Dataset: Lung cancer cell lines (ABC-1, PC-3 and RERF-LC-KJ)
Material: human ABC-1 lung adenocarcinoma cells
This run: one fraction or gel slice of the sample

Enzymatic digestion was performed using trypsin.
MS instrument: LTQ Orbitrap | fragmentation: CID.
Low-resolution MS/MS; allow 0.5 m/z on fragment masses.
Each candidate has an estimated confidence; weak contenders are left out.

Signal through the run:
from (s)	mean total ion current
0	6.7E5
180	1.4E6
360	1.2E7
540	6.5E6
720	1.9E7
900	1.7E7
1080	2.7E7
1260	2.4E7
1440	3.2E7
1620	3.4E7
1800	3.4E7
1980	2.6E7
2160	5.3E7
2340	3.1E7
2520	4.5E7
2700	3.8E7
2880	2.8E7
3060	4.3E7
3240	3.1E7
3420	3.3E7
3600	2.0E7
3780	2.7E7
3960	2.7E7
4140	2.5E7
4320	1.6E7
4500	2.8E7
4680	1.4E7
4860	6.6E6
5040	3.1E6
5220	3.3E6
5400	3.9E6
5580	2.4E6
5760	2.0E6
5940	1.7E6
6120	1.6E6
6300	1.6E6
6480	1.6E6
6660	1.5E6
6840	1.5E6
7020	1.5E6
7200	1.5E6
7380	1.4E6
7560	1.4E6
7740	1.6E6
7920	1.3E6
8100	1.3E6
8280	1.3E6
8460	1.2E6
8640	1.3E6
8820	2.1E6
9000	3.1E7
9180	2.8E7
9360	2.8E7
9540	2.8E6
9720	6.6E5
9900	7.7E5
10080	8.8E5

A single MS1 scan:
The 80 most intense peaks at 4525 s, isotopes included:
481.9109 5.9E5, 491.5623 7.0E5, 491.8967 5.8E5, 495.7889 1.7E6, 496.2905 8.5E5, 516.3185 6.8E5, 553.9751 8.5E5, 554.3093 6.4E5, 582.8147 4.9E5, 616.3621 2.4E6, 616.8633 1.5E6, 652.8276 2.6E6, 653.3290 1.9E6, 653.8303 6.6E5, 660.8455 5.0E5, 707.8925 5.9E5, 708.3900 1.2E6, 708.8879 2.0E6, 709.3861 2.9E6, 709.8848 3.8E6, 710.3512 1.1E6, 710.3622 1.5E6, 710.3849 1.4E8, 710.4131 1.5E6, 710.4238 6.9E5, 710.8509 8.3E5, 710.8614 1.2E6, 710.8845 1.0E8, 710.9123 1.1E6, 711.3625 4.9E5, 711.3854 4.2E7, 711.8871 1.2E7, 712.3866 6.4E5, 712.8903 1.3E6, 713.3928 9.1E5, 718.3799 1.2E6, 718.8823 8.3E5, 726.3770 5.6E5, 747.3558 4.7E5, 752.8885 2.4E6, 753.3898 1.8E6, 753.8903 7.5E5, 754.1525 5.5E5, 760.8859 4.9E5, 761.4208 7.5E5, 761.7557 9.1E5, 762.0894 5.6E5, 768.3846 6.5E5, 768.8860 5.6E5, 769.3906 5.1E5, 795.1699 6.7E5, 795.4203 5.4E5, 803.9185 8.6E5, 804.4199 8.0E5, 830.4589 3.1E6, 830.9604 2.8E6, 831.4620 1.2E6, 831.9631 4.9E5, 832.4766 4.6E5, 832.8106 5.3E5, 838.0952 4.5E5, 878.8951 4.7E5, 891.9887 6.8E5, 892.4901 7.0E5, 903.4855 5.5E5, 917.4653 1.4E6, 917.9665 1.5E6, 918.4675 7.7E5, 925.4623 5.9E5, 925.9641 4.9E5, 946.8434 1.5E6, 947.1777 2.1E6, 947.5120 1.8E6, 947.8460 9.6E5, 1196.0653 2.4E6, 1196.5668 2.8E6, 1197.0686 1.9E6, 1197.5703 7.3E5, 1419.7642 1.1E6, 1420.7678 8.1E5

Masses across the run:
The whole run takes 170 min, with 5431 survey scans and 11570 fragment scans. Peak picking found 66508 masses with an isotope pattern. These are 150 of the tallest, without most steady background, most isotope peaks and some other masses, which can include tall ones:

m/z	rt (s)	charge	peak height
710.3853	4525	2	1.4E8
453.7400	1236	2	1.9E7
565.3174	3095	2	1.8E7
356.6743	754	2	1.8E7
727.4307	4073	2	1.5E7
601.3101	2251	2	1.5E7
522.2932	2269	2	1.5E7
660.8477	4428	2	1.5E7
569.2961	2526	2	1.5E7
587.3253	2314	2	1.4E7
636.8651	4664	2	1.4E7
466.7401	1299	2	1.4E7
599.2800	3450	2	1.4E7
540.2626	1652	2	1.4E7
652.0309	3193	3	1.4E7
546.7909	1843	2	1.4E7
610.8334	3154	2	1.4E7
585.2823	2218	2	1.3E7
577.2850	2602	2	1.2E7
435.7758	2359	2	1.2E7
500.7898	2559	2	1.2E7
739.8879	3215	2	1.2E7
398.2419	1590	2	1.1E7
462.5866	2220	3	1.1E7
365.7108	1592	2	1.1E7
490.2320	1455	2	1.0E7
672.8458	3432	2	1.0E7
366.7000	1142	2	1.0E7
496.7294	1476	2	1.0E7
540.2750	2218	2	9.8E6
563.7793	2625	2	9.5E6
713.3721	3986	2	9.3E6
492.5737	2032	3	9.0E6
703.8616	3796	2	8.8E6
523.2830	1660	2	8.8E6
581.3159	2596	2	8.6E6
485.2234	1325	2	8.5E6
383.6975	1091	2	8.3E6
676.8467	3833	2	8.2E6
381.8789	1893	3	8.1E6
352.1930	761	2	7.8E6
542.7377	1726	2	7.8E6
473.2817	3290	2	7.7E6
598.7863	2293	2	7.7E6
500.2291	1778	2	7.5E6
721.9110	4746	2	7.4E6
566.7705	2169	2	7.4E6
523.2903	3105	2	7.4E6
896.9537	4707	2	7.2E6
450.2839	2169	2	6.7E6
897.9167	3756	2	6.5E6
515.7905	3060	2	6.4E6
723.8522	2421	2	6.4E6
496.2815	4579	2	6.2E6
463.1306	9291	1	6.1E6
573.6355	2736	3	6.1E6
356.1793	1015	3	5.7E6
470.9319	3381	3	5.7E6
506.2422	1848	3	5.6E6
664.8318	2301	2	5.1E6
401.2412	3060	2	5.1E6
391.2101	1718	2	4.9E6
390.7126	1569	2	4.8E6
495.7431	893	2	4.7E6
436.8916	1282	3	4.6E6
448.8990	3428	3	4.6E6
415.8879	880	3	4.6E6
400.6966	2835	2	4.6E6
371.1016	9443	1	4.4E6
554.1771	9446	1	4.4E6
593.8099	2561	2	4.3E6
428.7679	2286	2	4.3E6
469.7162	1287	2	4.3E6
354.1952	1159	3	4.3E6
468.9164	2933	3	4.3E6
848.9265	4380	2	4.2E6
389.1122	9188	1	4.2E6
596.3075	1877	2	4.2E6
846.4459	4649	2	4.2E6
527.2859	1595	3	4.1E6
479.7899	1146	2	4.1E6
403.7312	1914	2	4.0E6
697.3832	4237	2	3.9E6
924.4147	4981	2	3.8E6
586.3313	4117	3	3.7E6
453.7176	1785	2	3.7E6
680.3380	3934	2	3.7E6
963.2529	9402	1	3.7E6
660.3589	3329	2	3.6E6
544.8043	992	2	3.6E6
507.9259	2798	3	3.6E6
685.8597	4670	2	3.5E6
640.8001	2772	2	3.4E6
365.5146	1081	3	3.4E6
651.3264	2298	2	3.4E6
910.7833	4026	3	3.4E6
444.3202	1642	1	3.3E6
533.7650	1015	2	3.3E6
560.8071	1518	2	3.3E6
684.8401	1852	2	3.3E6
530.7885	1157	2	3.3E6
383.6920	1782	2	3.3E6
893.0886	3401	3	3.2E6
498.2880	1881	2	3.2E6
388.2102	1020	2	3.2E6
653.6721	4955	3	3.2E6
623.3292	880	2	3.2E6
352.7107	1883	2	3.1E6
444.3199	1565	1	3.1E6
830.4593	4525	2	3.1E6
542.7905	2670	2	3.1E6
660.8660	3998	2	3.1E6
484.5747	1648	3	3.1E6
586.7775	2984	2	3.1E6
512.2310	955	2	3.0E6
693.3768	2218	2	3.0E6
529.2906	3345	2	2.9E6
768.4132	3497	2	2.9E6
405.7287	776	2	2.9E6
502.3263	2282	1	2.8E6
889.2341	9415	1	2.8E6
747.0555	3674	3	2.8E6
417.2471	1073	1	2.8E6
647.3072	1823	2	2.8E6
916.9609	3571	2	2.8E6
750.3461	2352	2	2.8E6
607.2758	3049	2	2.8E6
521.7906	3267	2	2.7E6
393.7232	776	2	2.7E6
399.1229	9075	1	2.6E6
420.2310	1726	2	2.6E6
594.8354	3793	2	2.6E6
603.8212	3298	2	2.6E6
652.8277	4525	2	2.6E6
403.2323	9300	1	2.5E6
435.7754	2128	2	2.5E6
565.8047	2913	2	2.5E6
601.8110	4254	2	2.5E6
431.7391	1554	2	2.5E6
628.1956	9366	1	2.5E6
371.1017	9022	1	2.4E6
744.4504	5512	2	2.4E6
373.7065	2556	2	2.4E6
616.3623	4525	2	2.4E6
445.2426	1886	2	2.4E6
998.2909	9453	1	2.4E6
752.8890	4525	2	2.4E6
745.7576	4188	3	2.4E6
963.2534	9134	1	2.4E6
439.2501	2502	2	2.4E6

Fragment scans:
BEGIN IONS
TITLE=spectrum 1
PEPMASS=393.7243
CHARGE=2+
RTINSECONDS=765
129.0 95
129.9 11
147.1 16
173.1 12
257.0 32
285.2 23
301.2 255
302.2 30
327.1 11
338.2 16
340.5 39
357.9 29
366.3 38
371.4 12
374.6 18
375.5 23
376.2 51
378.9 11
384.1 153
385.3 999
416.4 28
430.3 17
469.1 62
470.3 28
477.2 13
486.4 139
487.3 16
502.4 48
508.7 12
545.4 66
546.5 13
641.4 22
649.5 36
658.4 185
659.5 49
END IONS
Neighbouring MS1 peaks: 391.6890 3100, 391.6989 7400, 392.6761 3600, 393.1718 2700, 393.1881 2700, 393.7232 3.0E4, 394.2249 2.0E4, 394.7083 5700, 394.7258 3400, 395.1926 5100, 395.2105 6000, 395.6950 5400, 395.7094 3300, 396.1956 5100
Annotation: 129.0 y1-H2O | 147.1 y1 | 301.2 y3 | 416.4 y4 | 486.4 b4 | 487.3 b4 13C | 545.4 y5 | 546.5 y5 13C | 641.4 y6-NH3 | 658.4 y6 | 659.5 y6 13C
Match: KLEDGPK - 0.95
Source protein: Elongation factor 1-alpha 1 (EEF1A1, P68104) (or a close relative)

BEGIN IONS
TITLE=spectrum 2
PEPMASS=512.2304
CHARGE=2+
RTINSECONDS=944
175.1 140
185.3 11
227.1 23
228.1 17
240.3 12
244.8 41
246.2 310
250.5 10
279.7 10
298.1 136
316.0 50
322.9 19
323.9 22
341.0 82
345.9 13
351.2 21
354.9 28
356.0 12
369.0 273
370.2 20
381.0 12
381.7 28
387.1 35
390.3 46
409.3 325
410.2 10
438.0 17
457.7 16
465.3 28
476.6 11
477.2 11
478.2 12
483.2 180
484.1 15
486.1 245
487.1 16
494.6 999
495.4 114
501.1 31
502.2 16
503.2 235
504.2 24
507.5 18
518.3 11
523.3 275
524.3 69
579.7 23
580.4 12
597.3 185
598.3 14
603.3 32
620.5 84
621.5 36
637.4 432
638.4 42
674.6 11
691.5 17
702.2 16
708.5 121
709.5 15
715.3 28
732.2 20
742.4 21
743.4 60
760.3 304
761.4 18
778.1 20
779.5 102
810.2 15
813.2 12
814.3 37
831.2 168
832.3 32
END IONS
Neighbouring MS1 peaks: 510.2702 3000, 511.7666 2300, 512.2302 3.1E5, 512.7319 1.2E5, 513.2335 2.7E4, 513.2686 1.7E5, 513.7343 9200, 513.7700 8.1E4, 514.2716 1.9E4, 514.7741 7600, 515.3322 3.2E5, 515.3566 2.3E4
Annotation: 175.1 y1 | 227.1 b2-H2O | 246.2 y2 | 298.1 b3-H2O | 354.9 y6++ | 387.1 b4 | 390.3 y7++ | 409.3 y3 | 410.2 y3 13C | 483.2 b5-H2O | 484.1 b5-H2O 13C | 503.2 p-H2O++ | 523.3 y4 | 524.3 y4 13C | 597.3 b6-H2O | 637.4 y5 | 638.4 y5 13C | 708.5 y6 | 709.5 y6 13C | 760.3 b7-H2O | 761.4 b7-H2O 13C | 779.5 y7
Match: EDAANNYAR - 0.99
Source protein: Tubulin alpha-1B chain (TUBA1B, P68363) (or a close relative)

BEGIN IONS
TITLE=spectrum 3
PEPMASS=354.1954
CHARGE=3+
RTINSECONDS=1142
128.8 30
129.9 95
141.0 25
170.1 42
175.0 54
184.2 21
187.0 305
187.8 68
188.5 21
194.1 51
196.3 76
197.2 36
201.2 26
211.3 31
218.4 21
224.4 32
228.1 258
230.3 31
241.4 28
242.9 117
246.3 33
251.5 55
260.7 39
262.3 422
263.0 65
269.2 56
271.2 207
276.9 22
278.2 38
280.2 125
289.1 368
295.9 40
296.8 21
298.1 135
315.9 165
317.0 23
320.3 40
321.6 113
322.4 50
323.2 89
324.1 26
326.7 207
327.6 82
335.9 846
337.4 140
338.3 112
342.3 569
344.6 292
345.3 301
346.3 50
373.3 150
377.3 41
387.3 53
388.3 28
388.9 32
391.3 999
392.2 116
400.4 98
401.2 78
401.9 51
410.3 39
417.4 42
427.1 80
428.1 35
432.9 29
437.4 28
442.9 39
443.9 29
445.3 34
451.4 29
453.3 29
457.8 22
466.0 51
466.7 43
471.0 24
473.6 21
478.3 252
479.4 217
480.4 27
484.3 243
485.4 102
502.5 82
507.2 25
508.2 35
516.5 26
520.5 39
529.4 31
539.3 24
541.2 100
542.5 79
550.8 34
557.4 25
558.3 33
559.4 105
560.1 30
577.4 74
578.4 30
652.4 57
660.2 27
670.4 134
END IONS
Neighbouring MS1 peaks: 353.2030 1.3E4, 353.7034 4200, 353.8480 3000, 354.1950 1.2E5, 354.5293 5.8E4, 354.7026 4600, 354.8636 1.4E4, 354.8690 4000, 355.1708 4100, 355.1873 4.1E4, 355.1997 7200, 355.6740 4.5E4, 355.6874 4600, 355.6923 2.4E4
Annotation: 242.9 b4++ | 262.3 y2 | 271.2 b5++ | 289.1 y5++ | 335.9 b6++ | 337.4 b3-H2O | 373.3 y3-H2O | 391.3 y3 | 392.2 y3 13C | 400.4 b7++ | 484.3 b4 | 485.4 b4 13C | 541.2 b5 | 577.4 y5 | 578.4 y5 13C | 670.4 b6
Match: KLLEGEESR - 0.99
Source protein: Keratin, type II cytoskeletal 8 (KRT8, P05787) (or a close relative)

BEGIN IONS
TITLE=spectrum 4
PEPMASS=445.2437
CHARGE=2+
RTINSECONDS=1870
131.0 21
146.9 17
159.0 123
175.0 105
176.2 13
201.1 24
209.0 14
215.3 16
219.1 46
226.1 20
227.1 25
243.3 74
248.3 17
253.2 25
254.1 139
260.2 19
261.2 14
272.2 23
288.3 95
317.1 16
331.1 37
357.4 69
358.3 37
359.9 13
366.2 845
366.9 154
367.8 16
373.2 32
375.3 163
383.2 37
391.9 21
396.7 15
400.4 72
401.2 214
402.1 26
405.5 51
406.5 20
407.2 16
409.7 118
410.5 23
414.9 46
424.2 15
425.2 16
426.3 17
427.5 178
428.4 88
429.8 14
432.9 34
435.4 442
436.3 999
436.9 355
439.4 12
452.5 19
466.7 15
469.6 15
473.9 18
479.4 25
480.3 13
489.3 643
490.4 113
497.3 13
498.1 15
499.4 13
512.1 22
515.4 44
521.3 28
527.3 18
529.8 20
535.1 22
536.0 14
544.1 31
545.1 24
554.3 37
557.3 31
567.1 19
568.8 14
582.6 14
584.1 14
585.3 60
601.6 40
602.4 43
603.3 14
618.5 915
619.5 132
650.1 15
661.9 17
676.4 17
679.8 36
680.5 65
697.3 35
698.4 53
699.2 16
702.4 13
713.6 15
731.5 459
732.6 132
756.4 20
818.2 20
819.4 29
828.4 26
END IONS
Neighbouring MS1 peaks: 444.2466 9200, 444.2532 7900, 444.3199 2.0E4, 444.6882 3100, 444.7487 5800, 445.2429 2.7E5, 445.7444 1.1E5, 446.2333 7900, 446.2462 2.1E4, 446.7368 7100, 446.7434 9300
Annotation: 131.0 a2 | 159.0 b2 | 175.0 y1 | 254.1 b3-H2O | 272.2 b3 | 288.3 y2 | 366.2 y6++ | 375.3 y3 | 383.2 b4-H2O | 401.2 b4 | 402.1 b4 13C | 409.7 y7++ | 436.3 p-H2O++ | 489.3 y4 | 490.4 y4 13C | 515.4 b5 | 585.3 b6-NH3 | 602.4 b6 | 603.3 b6 13C | 618.5 y5 | 619.5 y5 13C | 697.3 b7-H2O | 698.4 b7-NH3 | 699.2 b7-NH3 13C | 731.5 y6 | 732.6 y6 13C
Match: ASLENSLR - 0.99
Source protein: Keratin, type I cytoskeletal 18 (KRT18, P05783) (or a close relative)

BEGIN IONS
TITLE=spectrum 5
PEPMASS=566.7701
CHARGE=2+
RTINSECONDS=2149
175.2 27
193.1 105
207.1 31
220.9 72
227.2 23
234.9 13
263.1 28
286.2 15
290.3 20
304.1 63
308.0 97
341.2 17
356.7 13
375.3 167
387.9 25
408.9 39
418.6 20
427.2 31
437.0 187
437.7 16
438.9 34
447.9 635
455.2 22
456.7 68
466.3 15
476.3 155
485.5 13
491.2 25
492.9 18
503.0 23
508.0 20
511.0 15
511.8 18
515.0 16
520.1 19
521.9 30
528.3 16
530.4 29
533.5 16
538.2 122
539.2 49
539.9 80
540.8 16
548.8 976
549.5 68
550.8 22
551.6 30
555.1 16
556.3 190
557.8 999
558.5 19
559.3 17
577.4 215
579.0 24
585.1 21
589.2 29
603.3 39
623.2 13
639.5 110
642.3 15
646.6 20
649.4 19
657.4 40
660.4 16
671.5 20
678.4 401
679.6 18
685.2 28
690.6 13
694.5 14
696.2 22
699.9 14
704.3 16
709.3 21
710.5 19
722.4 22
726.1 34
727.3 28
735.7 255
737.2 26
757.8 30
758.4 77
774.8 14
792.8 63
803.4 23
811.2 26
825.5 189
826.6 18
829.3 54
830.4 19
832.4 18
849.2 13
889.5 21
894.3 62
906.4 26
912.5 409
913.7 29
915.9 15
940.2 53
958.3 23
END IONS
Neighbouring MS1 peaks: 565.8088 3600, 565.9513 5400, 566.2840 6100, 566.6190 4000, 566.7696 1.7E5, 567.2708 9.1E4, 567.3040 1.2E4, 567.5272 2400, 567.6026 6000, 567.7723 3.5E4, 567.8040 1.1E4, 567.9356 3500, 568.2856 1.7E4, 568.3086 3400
Annotation: 175.2 y1 | 193.1 a2 | 304.1 y2 | 375.3 y3 | 427.2 a4 | 447.9 y8-H2O++ | 455.2 b4 | 476.3 y4 | 538.2 b5-H2O or y9++ | 556.3 b5 | 557.8 p-H2O++ | 577.4 y5 | 657.4 b6 | 678.4 y6 | 679.6 y6 13C | 758.4 b7 | 825.5 y7 | 826.6 y7 13C | 912.5 y8 | 913.7 y8 13C
Match: GYSFTTTAER - 0.99
Source protein: Actin, cytoplasmic 2 (ACTG1, P63261) (or a close relative)

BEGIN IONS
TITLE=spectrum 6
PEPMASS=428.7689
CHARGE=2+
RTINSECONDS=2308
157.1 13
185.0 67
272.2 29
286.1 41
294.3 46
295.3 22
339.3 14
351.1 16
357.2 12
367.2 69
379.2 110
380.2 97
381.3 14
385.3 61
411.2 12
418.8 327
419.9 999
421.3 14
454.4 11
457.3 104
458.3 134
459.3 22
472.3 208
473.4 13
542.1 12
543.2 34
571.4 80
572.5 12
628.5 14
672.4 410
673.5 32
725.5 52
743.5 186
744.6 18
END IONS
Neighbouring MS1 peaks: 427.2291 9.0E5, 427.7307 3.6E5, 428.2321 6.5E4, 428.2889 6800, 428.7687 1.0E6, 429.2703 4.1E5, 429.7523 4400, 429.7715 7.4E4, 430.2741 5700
Annotation: 272.2 y2 | 286.1 a3 | 379.2 y7++ | 419.9 p-H2O++ | 472.3 y4 or b5 | 543.2 y5
Match: VTIASLPR - 0.80; alternatively VGEIAVLR - 0.10
The fragments do not clearly separate these candidates.
Source protein: Inositol 1,4,5-triphosphate receptor associated 2 (IRAG2, Q12912), if the peptide is right

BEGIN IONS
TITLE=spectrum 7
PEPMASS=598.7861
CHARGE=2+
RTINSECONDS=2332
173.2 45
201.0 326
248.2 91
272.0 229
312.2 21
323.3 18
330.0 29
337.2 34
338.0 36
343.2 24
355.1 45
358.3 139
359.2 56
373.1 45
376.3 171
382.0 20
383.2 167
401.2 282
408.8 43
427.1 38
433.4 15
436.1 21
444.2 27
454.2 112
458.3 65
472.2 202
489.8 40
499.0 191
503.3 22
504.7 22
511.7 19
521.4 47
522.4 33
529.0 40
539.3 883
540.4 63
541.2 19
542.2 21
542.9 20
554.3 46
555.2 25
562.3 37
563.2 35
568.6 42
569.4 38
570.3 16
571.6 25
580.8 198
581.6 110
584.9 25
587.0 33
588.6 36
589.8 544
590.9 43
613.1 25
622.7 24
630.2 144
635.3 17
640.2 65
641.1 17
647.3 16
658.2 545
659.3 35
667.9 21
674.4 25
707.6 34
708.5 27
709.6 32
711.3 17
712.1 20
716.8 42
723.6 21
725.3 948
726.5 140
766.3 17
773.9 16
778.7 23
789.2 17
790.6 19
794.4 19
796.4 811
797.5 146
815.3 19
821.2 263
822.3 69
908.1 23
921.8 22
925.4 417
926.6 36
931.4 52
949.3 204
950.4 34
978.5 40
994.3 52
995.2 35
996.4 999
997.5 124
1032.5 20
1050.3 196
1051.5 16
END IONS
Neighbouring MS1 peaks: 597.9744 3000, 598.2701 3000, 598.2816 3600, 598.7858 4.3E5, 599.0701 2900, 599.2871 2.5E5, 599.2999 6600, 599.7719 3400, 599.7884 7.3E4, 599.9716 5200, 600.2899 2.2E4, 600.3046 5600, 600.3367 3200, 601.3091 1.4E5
Annotation: 201.0 b2 | 248.2 y2 | 272.0 b3 | 358.3 y3-H2O | 373.1 a4 | 376.3 y3 | 383.2 b4-H2O | 401.2 b4 | 454.2 b5-H2O | 472.2 b5 | 499.0 y8++ | 539.3 y4 | 540.4 y4 13C | 589.8 p-H2O++ | 630.2 a6 | 640.2 b6-H2O | 641.1 b6-H2O 13C | 658.2 b6 | 659.3 b6 13C | 725.3 y5 | 726.5 y5 13C | 796.4 y6 | 797.5 y6 13C | 821.2 b7 | 822.3 b7 13C | 925.4 y7 | 926.6 y7 13C | 931.4 b8-H2O | 949.3 b8 | 950.4 b8 13C | 978.5 y8-H2O | 996.4 y8 | 997.5 y8 13C | 1050.3 b9 | 1051.5 b9 13C
Match: AEAEAWYQTK - 0.99
Source protein: Keratin, type II cytoskeletal 7 (KRT7, P08729) (or a close relative)

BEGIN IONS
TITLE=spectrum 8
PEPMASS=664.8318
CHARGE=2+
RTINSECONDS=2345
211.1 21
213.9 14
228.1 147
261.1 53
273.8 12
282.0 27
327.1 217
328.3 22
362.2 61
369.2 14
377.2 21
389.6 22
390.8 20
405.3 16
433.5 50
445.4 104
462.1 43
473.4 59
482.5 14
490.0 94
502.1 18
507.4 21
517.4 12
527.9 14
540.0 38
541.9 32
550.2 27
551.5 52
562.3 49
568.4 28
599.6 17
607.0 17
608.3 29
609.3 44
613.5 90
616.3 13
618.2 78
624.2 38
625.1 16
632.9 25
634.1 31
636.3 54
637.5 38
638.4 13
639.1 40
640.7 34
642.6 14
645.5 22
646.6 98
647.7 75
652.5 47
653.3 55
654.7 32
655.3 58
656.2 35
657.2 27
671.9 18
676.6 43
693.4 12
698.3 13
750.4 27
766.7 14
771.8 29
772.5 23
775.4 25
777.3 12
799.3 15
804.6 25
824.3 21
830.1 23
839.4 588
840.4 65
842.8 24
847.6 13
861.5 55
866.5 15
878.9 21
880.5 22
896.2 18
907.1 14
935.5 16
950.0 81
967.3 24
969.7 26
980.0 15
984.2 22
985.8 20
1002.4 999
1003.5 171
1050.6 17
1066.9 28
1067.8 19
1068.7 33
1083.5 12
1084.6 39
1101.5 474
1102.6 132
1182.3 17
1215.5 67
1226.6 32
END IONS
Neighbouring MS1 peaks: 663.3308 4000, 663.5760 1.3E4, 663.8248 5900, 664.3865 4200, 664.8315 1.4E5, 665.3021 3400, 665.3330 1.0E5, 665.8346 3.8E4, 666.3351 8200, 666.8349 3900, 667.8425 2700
Annotation: 211.1 b2-NH3 | 228.1 b2 | 261.1 y3 | 327.1 b3 | 362.2 y4 | 490.0 b4 | 562.3 y6 | 608.3 y11++ | 636.3 b5-NH3 | 653.3 b5 | 750.4 b6-NH3 | 839.4 y8 | 840.4 y8 13C | 1002.4 y9 | 1003.5 y9 13C | 1084.6 y10-NH3 | 1101.5 y10 | 1102.6 y10 13C | 1215.5 y11
Match: INVYYNEATGGK - 0.99
Source protein: Tubulin beta-4B chain (TUBB4B, P68371)

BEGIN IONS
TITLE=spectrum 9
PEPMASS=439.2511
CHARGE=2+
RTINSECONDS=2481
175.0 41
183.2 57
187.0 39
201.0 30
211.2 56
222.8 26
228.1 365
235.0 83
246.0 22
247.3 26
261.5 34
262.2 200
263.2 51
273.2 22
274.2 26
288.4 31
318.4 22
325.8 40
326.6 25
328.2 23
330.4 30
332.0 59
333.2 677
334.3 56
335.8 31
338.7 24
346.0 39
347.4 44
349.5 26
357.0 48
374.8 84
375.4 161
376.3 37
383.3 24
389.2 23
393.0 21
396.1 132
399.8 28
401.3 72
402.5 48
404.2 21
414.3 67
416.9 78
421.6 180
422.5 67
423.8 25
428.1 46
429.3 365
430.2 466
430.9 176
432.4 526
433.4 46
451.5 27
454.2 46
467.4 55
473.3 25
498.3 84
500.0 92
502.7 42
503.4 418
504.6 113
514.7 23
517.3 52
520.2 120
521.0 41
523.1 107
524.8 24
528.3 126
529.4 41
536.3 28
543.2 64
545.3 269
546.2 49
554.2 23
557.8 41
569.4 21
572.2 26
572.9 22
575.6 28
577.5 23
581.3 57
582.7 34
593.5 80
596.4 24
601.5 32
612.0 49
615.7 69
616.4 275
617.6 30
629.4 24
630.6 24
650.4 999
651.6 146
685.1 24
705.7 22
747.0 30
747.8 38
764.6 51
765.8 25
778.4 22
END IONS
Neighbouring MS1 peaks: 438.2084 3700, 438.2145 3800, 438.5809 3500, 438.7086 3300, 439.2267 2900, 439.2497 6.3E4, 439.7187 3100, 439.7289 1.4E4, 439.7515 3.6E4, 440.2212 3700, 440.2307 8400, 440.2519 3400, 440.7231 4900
Annotation: 211.2 b2-NH3 | 228.1 b2 | 262.2 y2 | 333.2 y3 | 375.4 b3 | 376.3 b3 13C | 429.3 b4-NH3 | 430.2 p-H2O++ | 432.4 y4 | 433.4 y4 13C | 503.4 y5 | 528.3 b5-NH3 | 529.4 b5-NH3 13C | 545.3 b5 | 546.2 b5 13C | 616.4 b6 | 650.4 y6
Match: LNFAVASR - 0.99
Source protein: Protein disulfide-isomerase A3 (PDIA3, P30101)

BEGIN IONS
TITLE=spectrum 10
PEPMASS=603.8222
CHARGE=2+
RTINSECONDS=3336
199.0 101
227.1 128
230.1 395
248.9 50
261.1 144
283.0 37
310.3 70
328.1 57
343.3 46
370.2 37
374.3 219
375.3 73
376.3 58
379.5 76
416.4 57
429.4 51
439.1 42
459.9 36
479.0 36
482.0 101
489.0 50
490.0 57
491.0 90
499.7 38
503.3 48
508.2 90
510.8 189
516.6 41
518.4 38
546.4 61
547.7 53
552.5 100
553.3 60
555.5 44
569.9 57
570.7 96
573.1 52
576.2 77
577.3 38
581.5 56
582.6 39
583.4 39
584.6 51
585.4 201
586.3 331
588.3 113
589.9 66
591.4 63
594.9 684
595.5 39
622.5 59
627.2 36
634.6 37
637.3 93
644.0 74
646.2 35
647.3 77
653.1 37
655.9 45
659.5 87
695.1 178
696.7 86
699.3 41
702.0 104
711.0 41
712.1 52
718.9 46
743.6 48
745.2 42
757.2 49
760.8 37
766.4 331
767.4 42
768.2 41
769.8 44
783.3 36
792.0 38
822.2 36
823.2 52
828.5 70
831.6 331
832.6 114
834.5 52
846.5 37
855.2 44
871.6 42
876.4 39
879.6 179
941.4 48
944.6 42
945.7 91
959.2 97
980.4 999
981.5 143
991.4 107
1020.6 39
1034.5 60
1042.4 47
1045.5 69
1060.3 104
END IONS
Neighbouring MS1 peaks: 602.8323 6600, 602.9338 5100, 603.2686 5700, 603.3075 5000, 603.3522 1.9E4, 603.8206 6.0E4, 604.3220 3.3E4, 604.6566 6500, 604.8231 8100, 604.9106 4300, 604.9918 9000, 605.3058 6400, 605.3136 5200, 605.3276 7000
Annotation: 199.0 a2 | 227.1 b2 | 230.1 y2-H2O | 328.1 b3 | 482.0 y8-H2O++ | 491.0 y8++ or y4-NH3 | 508.2 y4 | 594.9 p-H2O++ | 637.3 y5 | 699.3 b6 | 766.4 y6 | 767.4 y6 13C | 828.5 b7 | 879.6 y7 | 941.4 b8-H2O | 980.4 y8 | 981.5 y8 13C | 1042.4 b9-H2O | 1060.3 b9
Match: LITLEEEMTK - 0.99
Source protein: Protein disulfide-isomerase (P4HB, P07237)

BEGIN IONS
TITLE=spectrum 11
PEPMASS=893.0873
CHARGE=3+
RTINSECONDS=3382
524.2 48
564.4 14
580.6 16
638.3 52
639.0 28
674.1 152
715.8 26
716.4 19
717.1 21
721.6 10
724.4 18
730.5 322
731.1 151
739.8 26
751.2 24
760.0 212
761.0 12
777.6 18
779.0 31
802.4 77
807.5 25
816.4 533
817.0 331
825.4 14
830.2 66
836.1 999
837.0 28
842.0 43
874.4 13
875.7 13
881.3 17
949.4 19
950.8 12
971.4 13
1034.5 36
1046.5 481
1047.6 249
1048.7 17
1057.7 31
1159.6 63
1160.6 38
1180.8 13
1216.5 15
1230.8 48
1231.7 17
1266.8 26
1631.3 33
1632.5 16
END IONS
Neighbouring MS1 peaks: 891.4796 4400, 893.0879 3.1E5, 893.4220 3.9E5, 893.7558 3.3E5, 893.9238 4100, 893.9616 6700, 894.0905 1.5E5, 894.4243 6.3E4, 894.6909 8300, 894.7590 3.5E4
Annotation: 638.3 b13++ | 731.1 b15++ | 760.0 b16++ | 807.5 b17-H2O++ | 816.4 y7 or b17++ | 830.2 y16++ | 1046.5 y9 | 1047.6 y9 13C | 1159.6 y10 | 1160.6 y10 13C
Match: MNGPFGHGYGEGAGEGIDDVEWVVGK - 0.65; alternatively something else - 0.35
Source protein: EH domain-containing protein 1 (EHD1, Q9H4M9), if the peptide is right

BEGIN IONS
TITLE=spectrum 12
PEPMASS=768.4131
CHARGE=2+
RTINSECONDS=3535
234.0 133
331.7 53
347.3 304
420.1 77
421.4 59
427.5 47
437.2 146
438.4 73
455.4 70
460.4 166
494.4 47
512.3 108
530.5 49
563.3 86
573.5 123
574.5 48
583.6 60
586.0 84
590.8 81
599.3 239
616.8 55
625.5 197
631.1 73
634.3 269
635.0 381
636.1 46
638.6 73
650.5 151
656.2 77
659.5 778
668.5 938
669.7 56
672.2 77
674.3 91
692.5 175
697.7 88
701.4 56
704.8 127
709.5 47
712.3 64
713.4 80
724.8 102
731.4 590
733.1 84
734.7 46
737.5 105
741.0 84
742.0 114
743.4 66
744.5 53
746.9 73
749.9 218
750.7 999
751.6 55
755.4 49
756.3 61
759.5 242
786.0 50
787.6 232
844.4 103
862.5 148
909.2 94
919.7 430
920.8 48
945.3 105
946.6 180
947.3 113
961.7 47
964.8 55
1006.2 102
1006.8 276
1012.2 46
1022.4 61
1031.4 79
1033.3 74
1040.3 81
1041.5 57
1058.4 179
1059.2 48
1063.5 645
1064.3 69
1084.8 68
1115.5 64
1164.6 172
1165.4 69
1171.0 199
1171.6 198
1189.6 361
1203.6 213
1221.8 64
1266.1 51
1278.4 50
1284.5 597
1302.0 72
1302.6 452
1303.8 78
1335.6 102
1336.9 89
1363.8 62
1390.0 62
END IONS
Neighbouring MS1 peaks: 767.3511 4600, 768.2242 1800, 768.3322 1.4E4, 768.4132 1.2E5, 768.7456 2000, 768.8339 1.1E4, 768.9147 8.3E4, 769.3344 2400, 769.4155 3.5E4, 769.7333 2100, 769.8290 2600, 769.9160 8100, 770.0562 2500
Annotation: 234.0 y2 | 347.3 y3 | 455.4 b6-H2O | 460.4 y4 | 512.3 b7-H2O | 530.5 b7 | 573.5 y5 | 574.5 y5 13C | 599.3 b8-H2O | 659.5 y15-H2O++ | 668.5 y15++ | 674.3 b9 or y6 | 713.4 y7-H2O | 724.8 y16++ | 731.4 y7 | 759.5 p-H2O++ | 844.4 b11-H2O | 862.5 y8 or b11 | 919.7 y9 | 920.8 y9 13C | 1006.8 y10 | 1058.4 b13-H2O | 1063.5 y11 | 1164.6 y12 | 1171.6 b14-H2O | 1189.6 b14 | 1203.6 y13-H2O | 1221.8 y13 | 1302.6 b15 | 1303.8 b15 13C | 1335.6 y15
Match: SLGGGTGSGMGTLLISK - 0.50; alternatively SLGGGTGSGMGTLLLSK - 0.45
The I/L forms fit the peaks equally well.
Source protein: Tubulin beta chain (TUBB, P07437) (or a close relative)

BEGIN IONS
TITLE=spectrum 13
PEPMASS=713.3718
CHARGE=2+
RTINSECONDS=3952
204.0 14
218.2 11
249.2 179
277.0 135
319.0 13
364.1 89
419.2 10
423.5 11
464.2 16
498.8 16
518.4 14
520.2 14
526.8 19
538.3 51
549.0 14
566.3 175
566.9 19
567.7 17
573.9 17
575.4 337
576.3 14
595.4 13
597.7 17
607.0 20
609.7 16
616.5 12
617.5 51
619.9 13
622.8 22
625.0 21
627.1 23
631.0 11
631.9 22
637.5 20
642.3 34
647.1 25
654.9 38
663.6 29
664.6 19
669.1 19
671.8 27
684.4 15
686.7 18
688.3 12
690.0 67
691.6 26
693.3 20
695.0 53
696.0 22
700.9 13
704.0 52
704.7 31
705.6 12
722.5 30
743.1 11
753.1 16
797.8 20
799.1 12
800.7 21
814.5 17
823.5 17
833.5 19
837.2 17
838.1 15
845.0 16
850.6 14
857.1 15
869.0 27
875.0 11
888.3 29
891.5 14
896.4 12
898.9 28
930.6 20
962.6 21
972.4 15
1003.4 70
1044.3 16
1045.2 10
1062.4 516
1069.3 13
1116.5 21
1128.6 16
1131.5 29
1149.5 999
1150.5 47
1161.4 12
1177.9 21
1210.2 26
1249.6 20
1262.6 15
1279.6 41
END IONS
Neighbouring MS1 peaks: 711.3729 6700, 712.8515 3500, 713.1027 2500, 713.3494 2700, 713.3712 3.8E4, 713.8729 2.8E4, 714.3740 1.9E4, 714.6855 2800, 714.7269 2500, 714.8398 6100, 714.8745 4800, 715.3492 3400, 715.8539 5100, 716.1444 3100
Annotation: 249.2 a2 | 277.0 b2 | 364.1 b3 | 538.3 y4 | 566.3 y10-H2O++ | 575.4 y10++ | 631.9 y11++ | 722.5 y6 | 888.3 b8 | 1003.4 b9 | 1062.4 y9 | 1116.5 b10 | 1131.5 y10-H2O | 1149.5 y10 | 1150.5 y10 13C | 1279.6 b11
Match: YISPDQLADLYK - 0.99
Source protein: Alpha-enolase (ENO1, P06733)

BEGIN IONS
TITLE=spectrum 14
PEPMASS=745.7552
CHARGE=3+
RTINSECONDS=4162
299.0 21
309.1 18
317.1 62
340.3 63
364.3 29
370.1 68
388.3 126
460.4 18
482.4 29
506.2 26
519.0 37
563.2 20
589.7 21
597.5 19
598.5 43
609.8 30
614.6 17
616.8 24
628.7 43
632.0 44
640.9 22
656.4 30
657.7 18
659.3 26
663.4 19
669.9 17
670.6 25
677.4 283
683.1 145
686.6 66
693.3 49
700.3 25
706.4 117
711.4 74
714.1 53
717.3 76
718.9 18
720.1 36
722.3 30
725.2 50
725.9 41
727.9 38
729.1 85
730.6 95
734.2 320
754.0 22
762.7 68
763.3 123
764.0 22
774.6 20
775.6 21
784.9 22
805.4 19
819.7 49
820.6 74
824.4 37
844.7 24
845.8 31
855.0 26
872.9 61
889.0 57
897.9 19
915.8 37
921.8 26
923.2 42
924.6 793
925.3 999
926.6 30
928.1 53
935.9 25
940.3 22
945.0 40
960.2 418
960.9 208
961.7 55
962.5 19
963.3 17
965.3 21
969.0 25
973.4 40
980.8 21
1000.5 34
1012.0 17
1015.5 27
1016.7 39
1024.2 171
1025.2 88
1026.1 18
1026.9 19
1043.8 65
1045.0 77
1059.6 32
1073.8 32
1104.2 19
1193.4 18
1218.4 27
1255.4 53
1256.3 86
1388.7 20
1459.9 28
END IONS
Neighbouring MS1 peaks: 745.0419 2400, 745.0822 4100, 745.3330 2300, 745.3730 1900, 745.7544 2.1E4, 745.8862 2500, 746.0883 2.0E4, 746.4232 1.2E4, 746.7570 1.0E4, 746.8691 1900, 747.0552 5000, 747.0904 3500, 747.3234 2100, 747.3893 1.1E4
Annotation: 317.1 b3 | 388.3 b4 | 670.6 y6-H2O | 677.4 y19-H2O+++ | 683.1 y19+++ | 706.4 y13++ | 711.4 b7 | 763.3 y14++ | 774.6 b15++ | 819.7 y15++ | 824.4 b8 | 924.6 y17++ | 960.2 y18++ | 1024.2 y19++ | 1043.8 y10
Match: STQAPLIIRPDSGNPLDTVLK - 0.99
Source protein: Nicotinamide phosphoribosyltransferase (NAMPT, P43490)

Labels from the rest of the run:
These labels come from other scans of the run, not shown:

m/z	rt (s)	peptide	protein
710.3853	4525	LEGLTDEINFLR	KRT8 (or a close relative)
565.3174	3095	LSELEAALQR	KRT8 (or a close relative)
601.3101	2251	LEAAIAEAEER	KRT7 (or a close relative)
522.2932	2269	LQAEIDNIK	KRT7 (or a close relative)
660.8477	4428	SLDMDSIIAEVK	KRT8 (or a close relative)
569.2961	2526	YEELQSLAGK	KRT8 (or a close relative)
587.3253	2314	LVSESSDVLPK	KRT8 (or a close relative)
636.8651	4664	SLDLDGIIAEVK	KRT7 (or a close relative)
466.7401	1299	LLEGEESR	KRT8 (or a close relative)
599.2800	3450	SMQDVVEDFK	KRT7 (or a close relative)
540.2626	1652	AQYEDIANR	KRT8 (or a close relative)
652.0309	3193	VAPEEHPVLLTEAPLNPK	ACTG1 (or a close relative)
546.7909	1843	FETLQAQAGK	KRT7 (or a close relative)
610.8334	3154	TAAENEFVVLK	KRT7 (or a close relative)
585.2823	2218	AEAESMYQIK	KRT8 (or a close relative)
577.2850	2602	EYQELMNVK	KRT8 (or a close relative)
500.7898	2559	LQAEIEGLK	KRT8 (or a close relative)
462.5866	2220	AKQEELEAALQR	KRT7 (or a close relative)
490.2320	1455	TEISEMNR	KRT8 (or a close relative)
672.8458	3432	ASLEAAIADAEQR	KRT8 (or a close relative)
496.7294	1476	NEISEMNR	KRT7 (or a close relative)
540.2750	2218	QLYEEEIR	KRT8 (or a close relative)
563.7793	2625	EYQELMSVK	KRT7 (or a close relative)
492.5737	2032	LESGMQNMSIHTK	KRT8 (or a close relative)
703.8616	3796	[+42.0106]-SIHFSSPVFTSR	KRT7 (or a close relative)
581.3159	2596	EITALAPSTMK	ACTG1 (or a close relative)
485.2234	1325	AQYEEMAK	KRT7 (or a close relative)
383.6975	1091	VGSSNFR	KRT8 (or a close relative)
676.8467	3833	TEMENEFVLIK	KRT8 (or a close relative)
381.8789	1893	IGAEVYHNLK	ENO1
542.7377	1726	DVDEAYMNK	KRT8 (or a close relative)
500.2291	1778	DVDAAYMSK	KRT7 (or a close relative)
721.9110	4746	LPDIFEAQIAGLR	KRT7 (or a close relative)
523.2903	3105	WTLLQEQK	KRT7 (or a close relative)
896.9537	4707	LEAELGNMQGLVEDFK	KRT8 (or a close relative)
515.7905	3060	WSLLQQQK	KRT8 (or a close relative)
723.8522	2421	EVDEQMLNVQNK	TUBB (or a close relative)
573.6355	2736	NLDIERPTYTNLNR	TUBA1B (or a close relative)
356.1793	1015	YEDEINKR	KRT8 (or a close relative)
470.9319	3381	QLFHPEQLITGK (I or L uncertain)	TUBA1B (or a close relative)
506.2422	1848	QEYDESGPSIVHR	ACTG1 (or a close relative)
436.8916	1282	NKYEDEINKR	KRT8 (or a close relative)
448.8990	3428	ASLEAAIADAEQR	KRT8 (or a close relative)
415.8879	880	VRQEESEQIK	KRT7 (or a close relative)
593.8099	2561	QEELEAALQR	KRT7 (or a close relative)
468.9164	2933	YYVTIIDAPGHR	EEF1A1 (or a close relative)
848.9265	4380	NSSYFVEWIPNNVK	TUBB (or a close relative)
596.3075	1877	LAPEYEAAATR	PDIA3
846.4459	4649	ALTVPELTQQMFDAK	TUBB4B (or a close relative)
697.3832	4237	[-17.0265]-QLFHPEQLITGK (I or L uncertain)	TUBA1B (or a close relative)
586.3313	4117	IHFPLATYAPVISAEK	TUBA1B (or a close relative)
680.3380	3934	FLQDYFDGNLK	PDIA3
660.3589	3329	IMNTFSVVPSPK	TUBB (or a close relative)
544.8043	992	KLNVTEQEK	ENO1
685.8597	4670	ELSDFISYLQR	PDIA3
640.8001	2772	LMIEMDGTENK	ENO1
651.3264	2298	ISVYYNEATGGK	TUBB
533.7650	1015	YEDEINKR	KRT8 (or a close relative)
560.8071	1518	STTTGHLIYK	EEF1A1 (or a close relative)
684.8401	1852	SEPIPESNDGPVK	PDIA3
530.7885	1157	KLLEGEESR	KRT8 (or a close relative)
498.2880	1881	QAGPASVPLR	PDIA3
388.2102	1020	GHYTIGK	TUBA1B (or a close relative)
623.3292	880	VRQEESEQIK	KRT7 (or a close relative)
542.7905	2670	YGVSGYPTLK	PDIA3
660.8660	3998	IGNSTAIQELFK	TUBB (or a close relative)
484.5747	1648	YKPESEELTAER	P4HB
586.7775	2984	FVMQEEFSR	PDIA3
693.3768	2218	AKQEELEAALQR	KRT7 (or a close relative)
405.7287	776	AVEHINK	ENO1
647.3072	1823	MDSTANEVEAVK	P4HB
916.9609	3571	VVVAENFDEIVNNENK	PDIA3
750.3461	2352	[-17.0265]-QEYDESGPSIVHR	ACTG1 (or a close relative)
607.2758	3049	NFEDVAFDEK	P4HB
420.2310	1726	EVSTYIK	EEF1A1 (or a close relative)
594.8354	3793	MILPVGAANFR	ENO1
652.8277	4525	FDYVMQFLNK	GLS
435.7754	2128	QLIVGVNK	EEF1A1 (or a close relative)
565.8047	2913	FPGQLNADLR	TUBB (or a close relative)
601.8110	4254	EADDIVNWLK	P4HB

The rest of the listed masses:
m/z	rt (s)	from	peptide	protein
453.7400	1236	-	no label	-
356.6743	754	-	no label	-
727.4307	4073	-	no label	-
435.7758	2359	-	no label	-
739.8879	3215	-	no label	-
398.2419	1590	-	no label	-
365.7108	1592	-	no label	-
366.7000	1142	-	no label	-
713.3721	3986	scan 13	YISPDQLADLYK	ENO1
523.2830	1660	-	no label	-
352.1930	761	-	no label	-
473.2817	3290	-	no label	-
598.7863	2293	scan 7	AEAEAWYQTK	KRT7 (or a close relative)
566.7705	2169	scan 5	GYSFTTTAER	ACTG1 (or a close relative)
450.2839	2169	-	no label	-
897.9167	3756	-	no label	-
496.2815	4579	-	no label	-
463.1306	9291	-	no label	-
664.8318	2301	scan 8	INVYYNEATGGK	TUBB4B
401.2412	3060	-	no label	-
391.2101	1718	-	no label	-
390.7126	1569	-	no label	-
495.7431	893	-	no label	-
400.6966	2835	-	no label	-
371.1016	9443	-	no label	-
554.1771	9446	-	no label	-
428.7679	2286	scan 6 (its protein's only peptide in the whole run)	VTIASLPR (uncertain)	IRAG2, if the peptide is right (rests on one peptide)
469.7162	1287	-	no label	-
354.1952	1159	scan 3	KLLEGEESR	KRT8 (or a close relative)
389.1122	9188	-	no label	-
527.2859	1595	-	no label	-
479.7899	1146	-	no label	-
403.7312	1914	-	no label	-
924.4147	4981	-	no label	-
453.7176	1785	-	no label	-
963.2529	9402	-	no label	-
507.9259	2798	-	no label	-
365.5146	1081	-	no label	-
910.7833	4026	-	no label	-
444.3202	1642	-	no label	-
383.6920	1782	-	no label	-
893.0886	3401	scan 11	MNGPFGHGYGEGAGEGIDDVEWVVGK (uncertain)	EHD1, if the peptide is right
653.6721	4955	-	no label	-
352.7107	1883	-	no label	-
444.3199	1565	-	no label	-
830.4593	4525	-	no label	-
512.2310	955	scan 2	EDAANNYAR	TUBA1B (or a close relative)
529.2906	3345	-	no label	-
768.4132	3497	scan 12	SLGGGTGSGMGTLLISK (I or L uncertain)	TUBB (or a close relative)
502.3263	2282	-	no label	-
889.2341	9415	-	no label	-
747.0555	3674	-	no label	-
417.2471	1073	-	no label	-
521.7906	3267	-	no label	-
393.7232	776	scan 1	KLEDGPK	EEF1A1 (or a close relative)
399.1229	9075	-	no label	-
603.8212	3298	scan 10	LITLEEEMTK	P4HB
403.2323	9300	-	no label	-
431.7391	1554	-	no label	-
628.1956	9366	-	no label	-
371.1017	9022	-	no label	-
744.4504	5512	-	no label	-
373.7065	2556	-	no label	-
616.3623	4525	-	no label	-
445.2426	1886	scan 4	ASLENSLR	KRT18 (or a close relative)
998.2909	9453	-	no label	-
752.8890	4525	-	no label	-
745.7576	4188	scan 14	STQAPLIIRPDSGNPLDTVLK	NAMPT
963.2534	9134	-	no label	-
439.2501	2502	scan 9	LNFAVASR	PDIA3

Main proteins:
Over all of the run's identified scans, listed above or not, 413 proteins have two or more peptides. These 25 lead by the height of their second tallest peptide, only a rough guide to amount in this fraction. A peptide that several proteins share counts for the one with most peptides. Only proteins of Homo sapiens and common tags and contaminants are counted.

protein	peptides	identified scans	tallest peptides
Keratin, type II cytoskeletal 8 (KRT8, P05787)	54	243	1.4E8 2.1E7 1.8E7
Keratin, type II cytoskeletal 7 (KRT7, P08729)	32	209	1.8E7 1.6E7 1.5E7
Actin, cytoplasmic 2 (ACTG1, P63261) (or a close relative)	22	97	1.4E7 9.9E6 9.8E6
Alpha-enolase (ENO1, P06733)	20	62	9.3E6 8.1E6 4.7E6
Tubulin beta chain (TUBB, P07437)	35	115	6.9E6 6.4E6 5.3E6
Tubulin alpha-1B chain (TUBA1B, P68363) (or a close relative)	25	71	6.1E6 5.8E6 5.7E6
Elongation factor 1-alpha 1 (EEF1A1, P68104) (or a close relative)	20	38	5.9E6 5.6E6 4.3E6
Tubulin beta-4B chain (TUBB4B, P68371)	5	20	5.1E6 4.2E6 1.8E6
Protein disulfide-isomerase A3 (PDIA3, P30101)	27	67	4.2E6 3.7E6 3.5E6
Protein disulfide-isomerase (P4HB, P07237)	30	61	3.1E6 2.8E6 2.8E6
Nicotinamide phosphoribosyltransferase (NAMPT, P43490)	24	43	2.4E6 2.4E6 2.3E6
Calreticulin (CALR, P27797)	26	41	2.6E6 2.4E6 1.9E6
60 kDa heat shock protein, mitochondrial (HSPD1, P10809)	24	41	2.4E6 1.8E6 1.7E6
Keratin, type I cytoskeletal 18 (KRT18, P05783)	24	41	2.4E6 1.8E6 1.5E6
Albumin (ALB, P02769, Bos taurus), a common contaminant	17	27	1.9E6 1.8E6 9.2E5
Keratin, type I cytoskeletal 19 (KRT19, P08727)	25	33	1.7E6 1.5E6 1.5E6
Pyruvate kinase PKM (PKM, P14618)	26	35	1.3E6 1.2E6 1.0E6
SERPINE1 mRNA-binding protein 1 (SERBP1, Q8NC51)	18	26	1.1E6 1.1E6 8.6E5
Polypyrimidine tract-binding protein 1 (PTBP1, P26599)	20	22	1.5E6 1.1E6 9.5E5
Trypsin (P00761, Sus scrofa), a common contaminant	6	14	5.9E6 1.0E6 9.9E5
ATP synthase F(1) complex subunit alpha, mitochondrial (ATP5F1A, P25705)	19	19	8.2E5 7.5E5 7.0E5
Keratin, type II cytoskeletal 4 (KRT4, P19013), a common contaminant	25	32	1.1E6 6.8E5 6.6E5
Heterogeneous nuclear ribonucleoprotein H (HNRNPH1, P31943)	9	10	8.0E5 6.5E5 6.2E5
Serpin H1 (SERPINH1, P50454)	16	21	6.9E5 6.4E5 6.1E5
Phosphoglycerate kinase 1 (PGK1, P00558)	13	15	1.2E6 6.1E5 4.9E5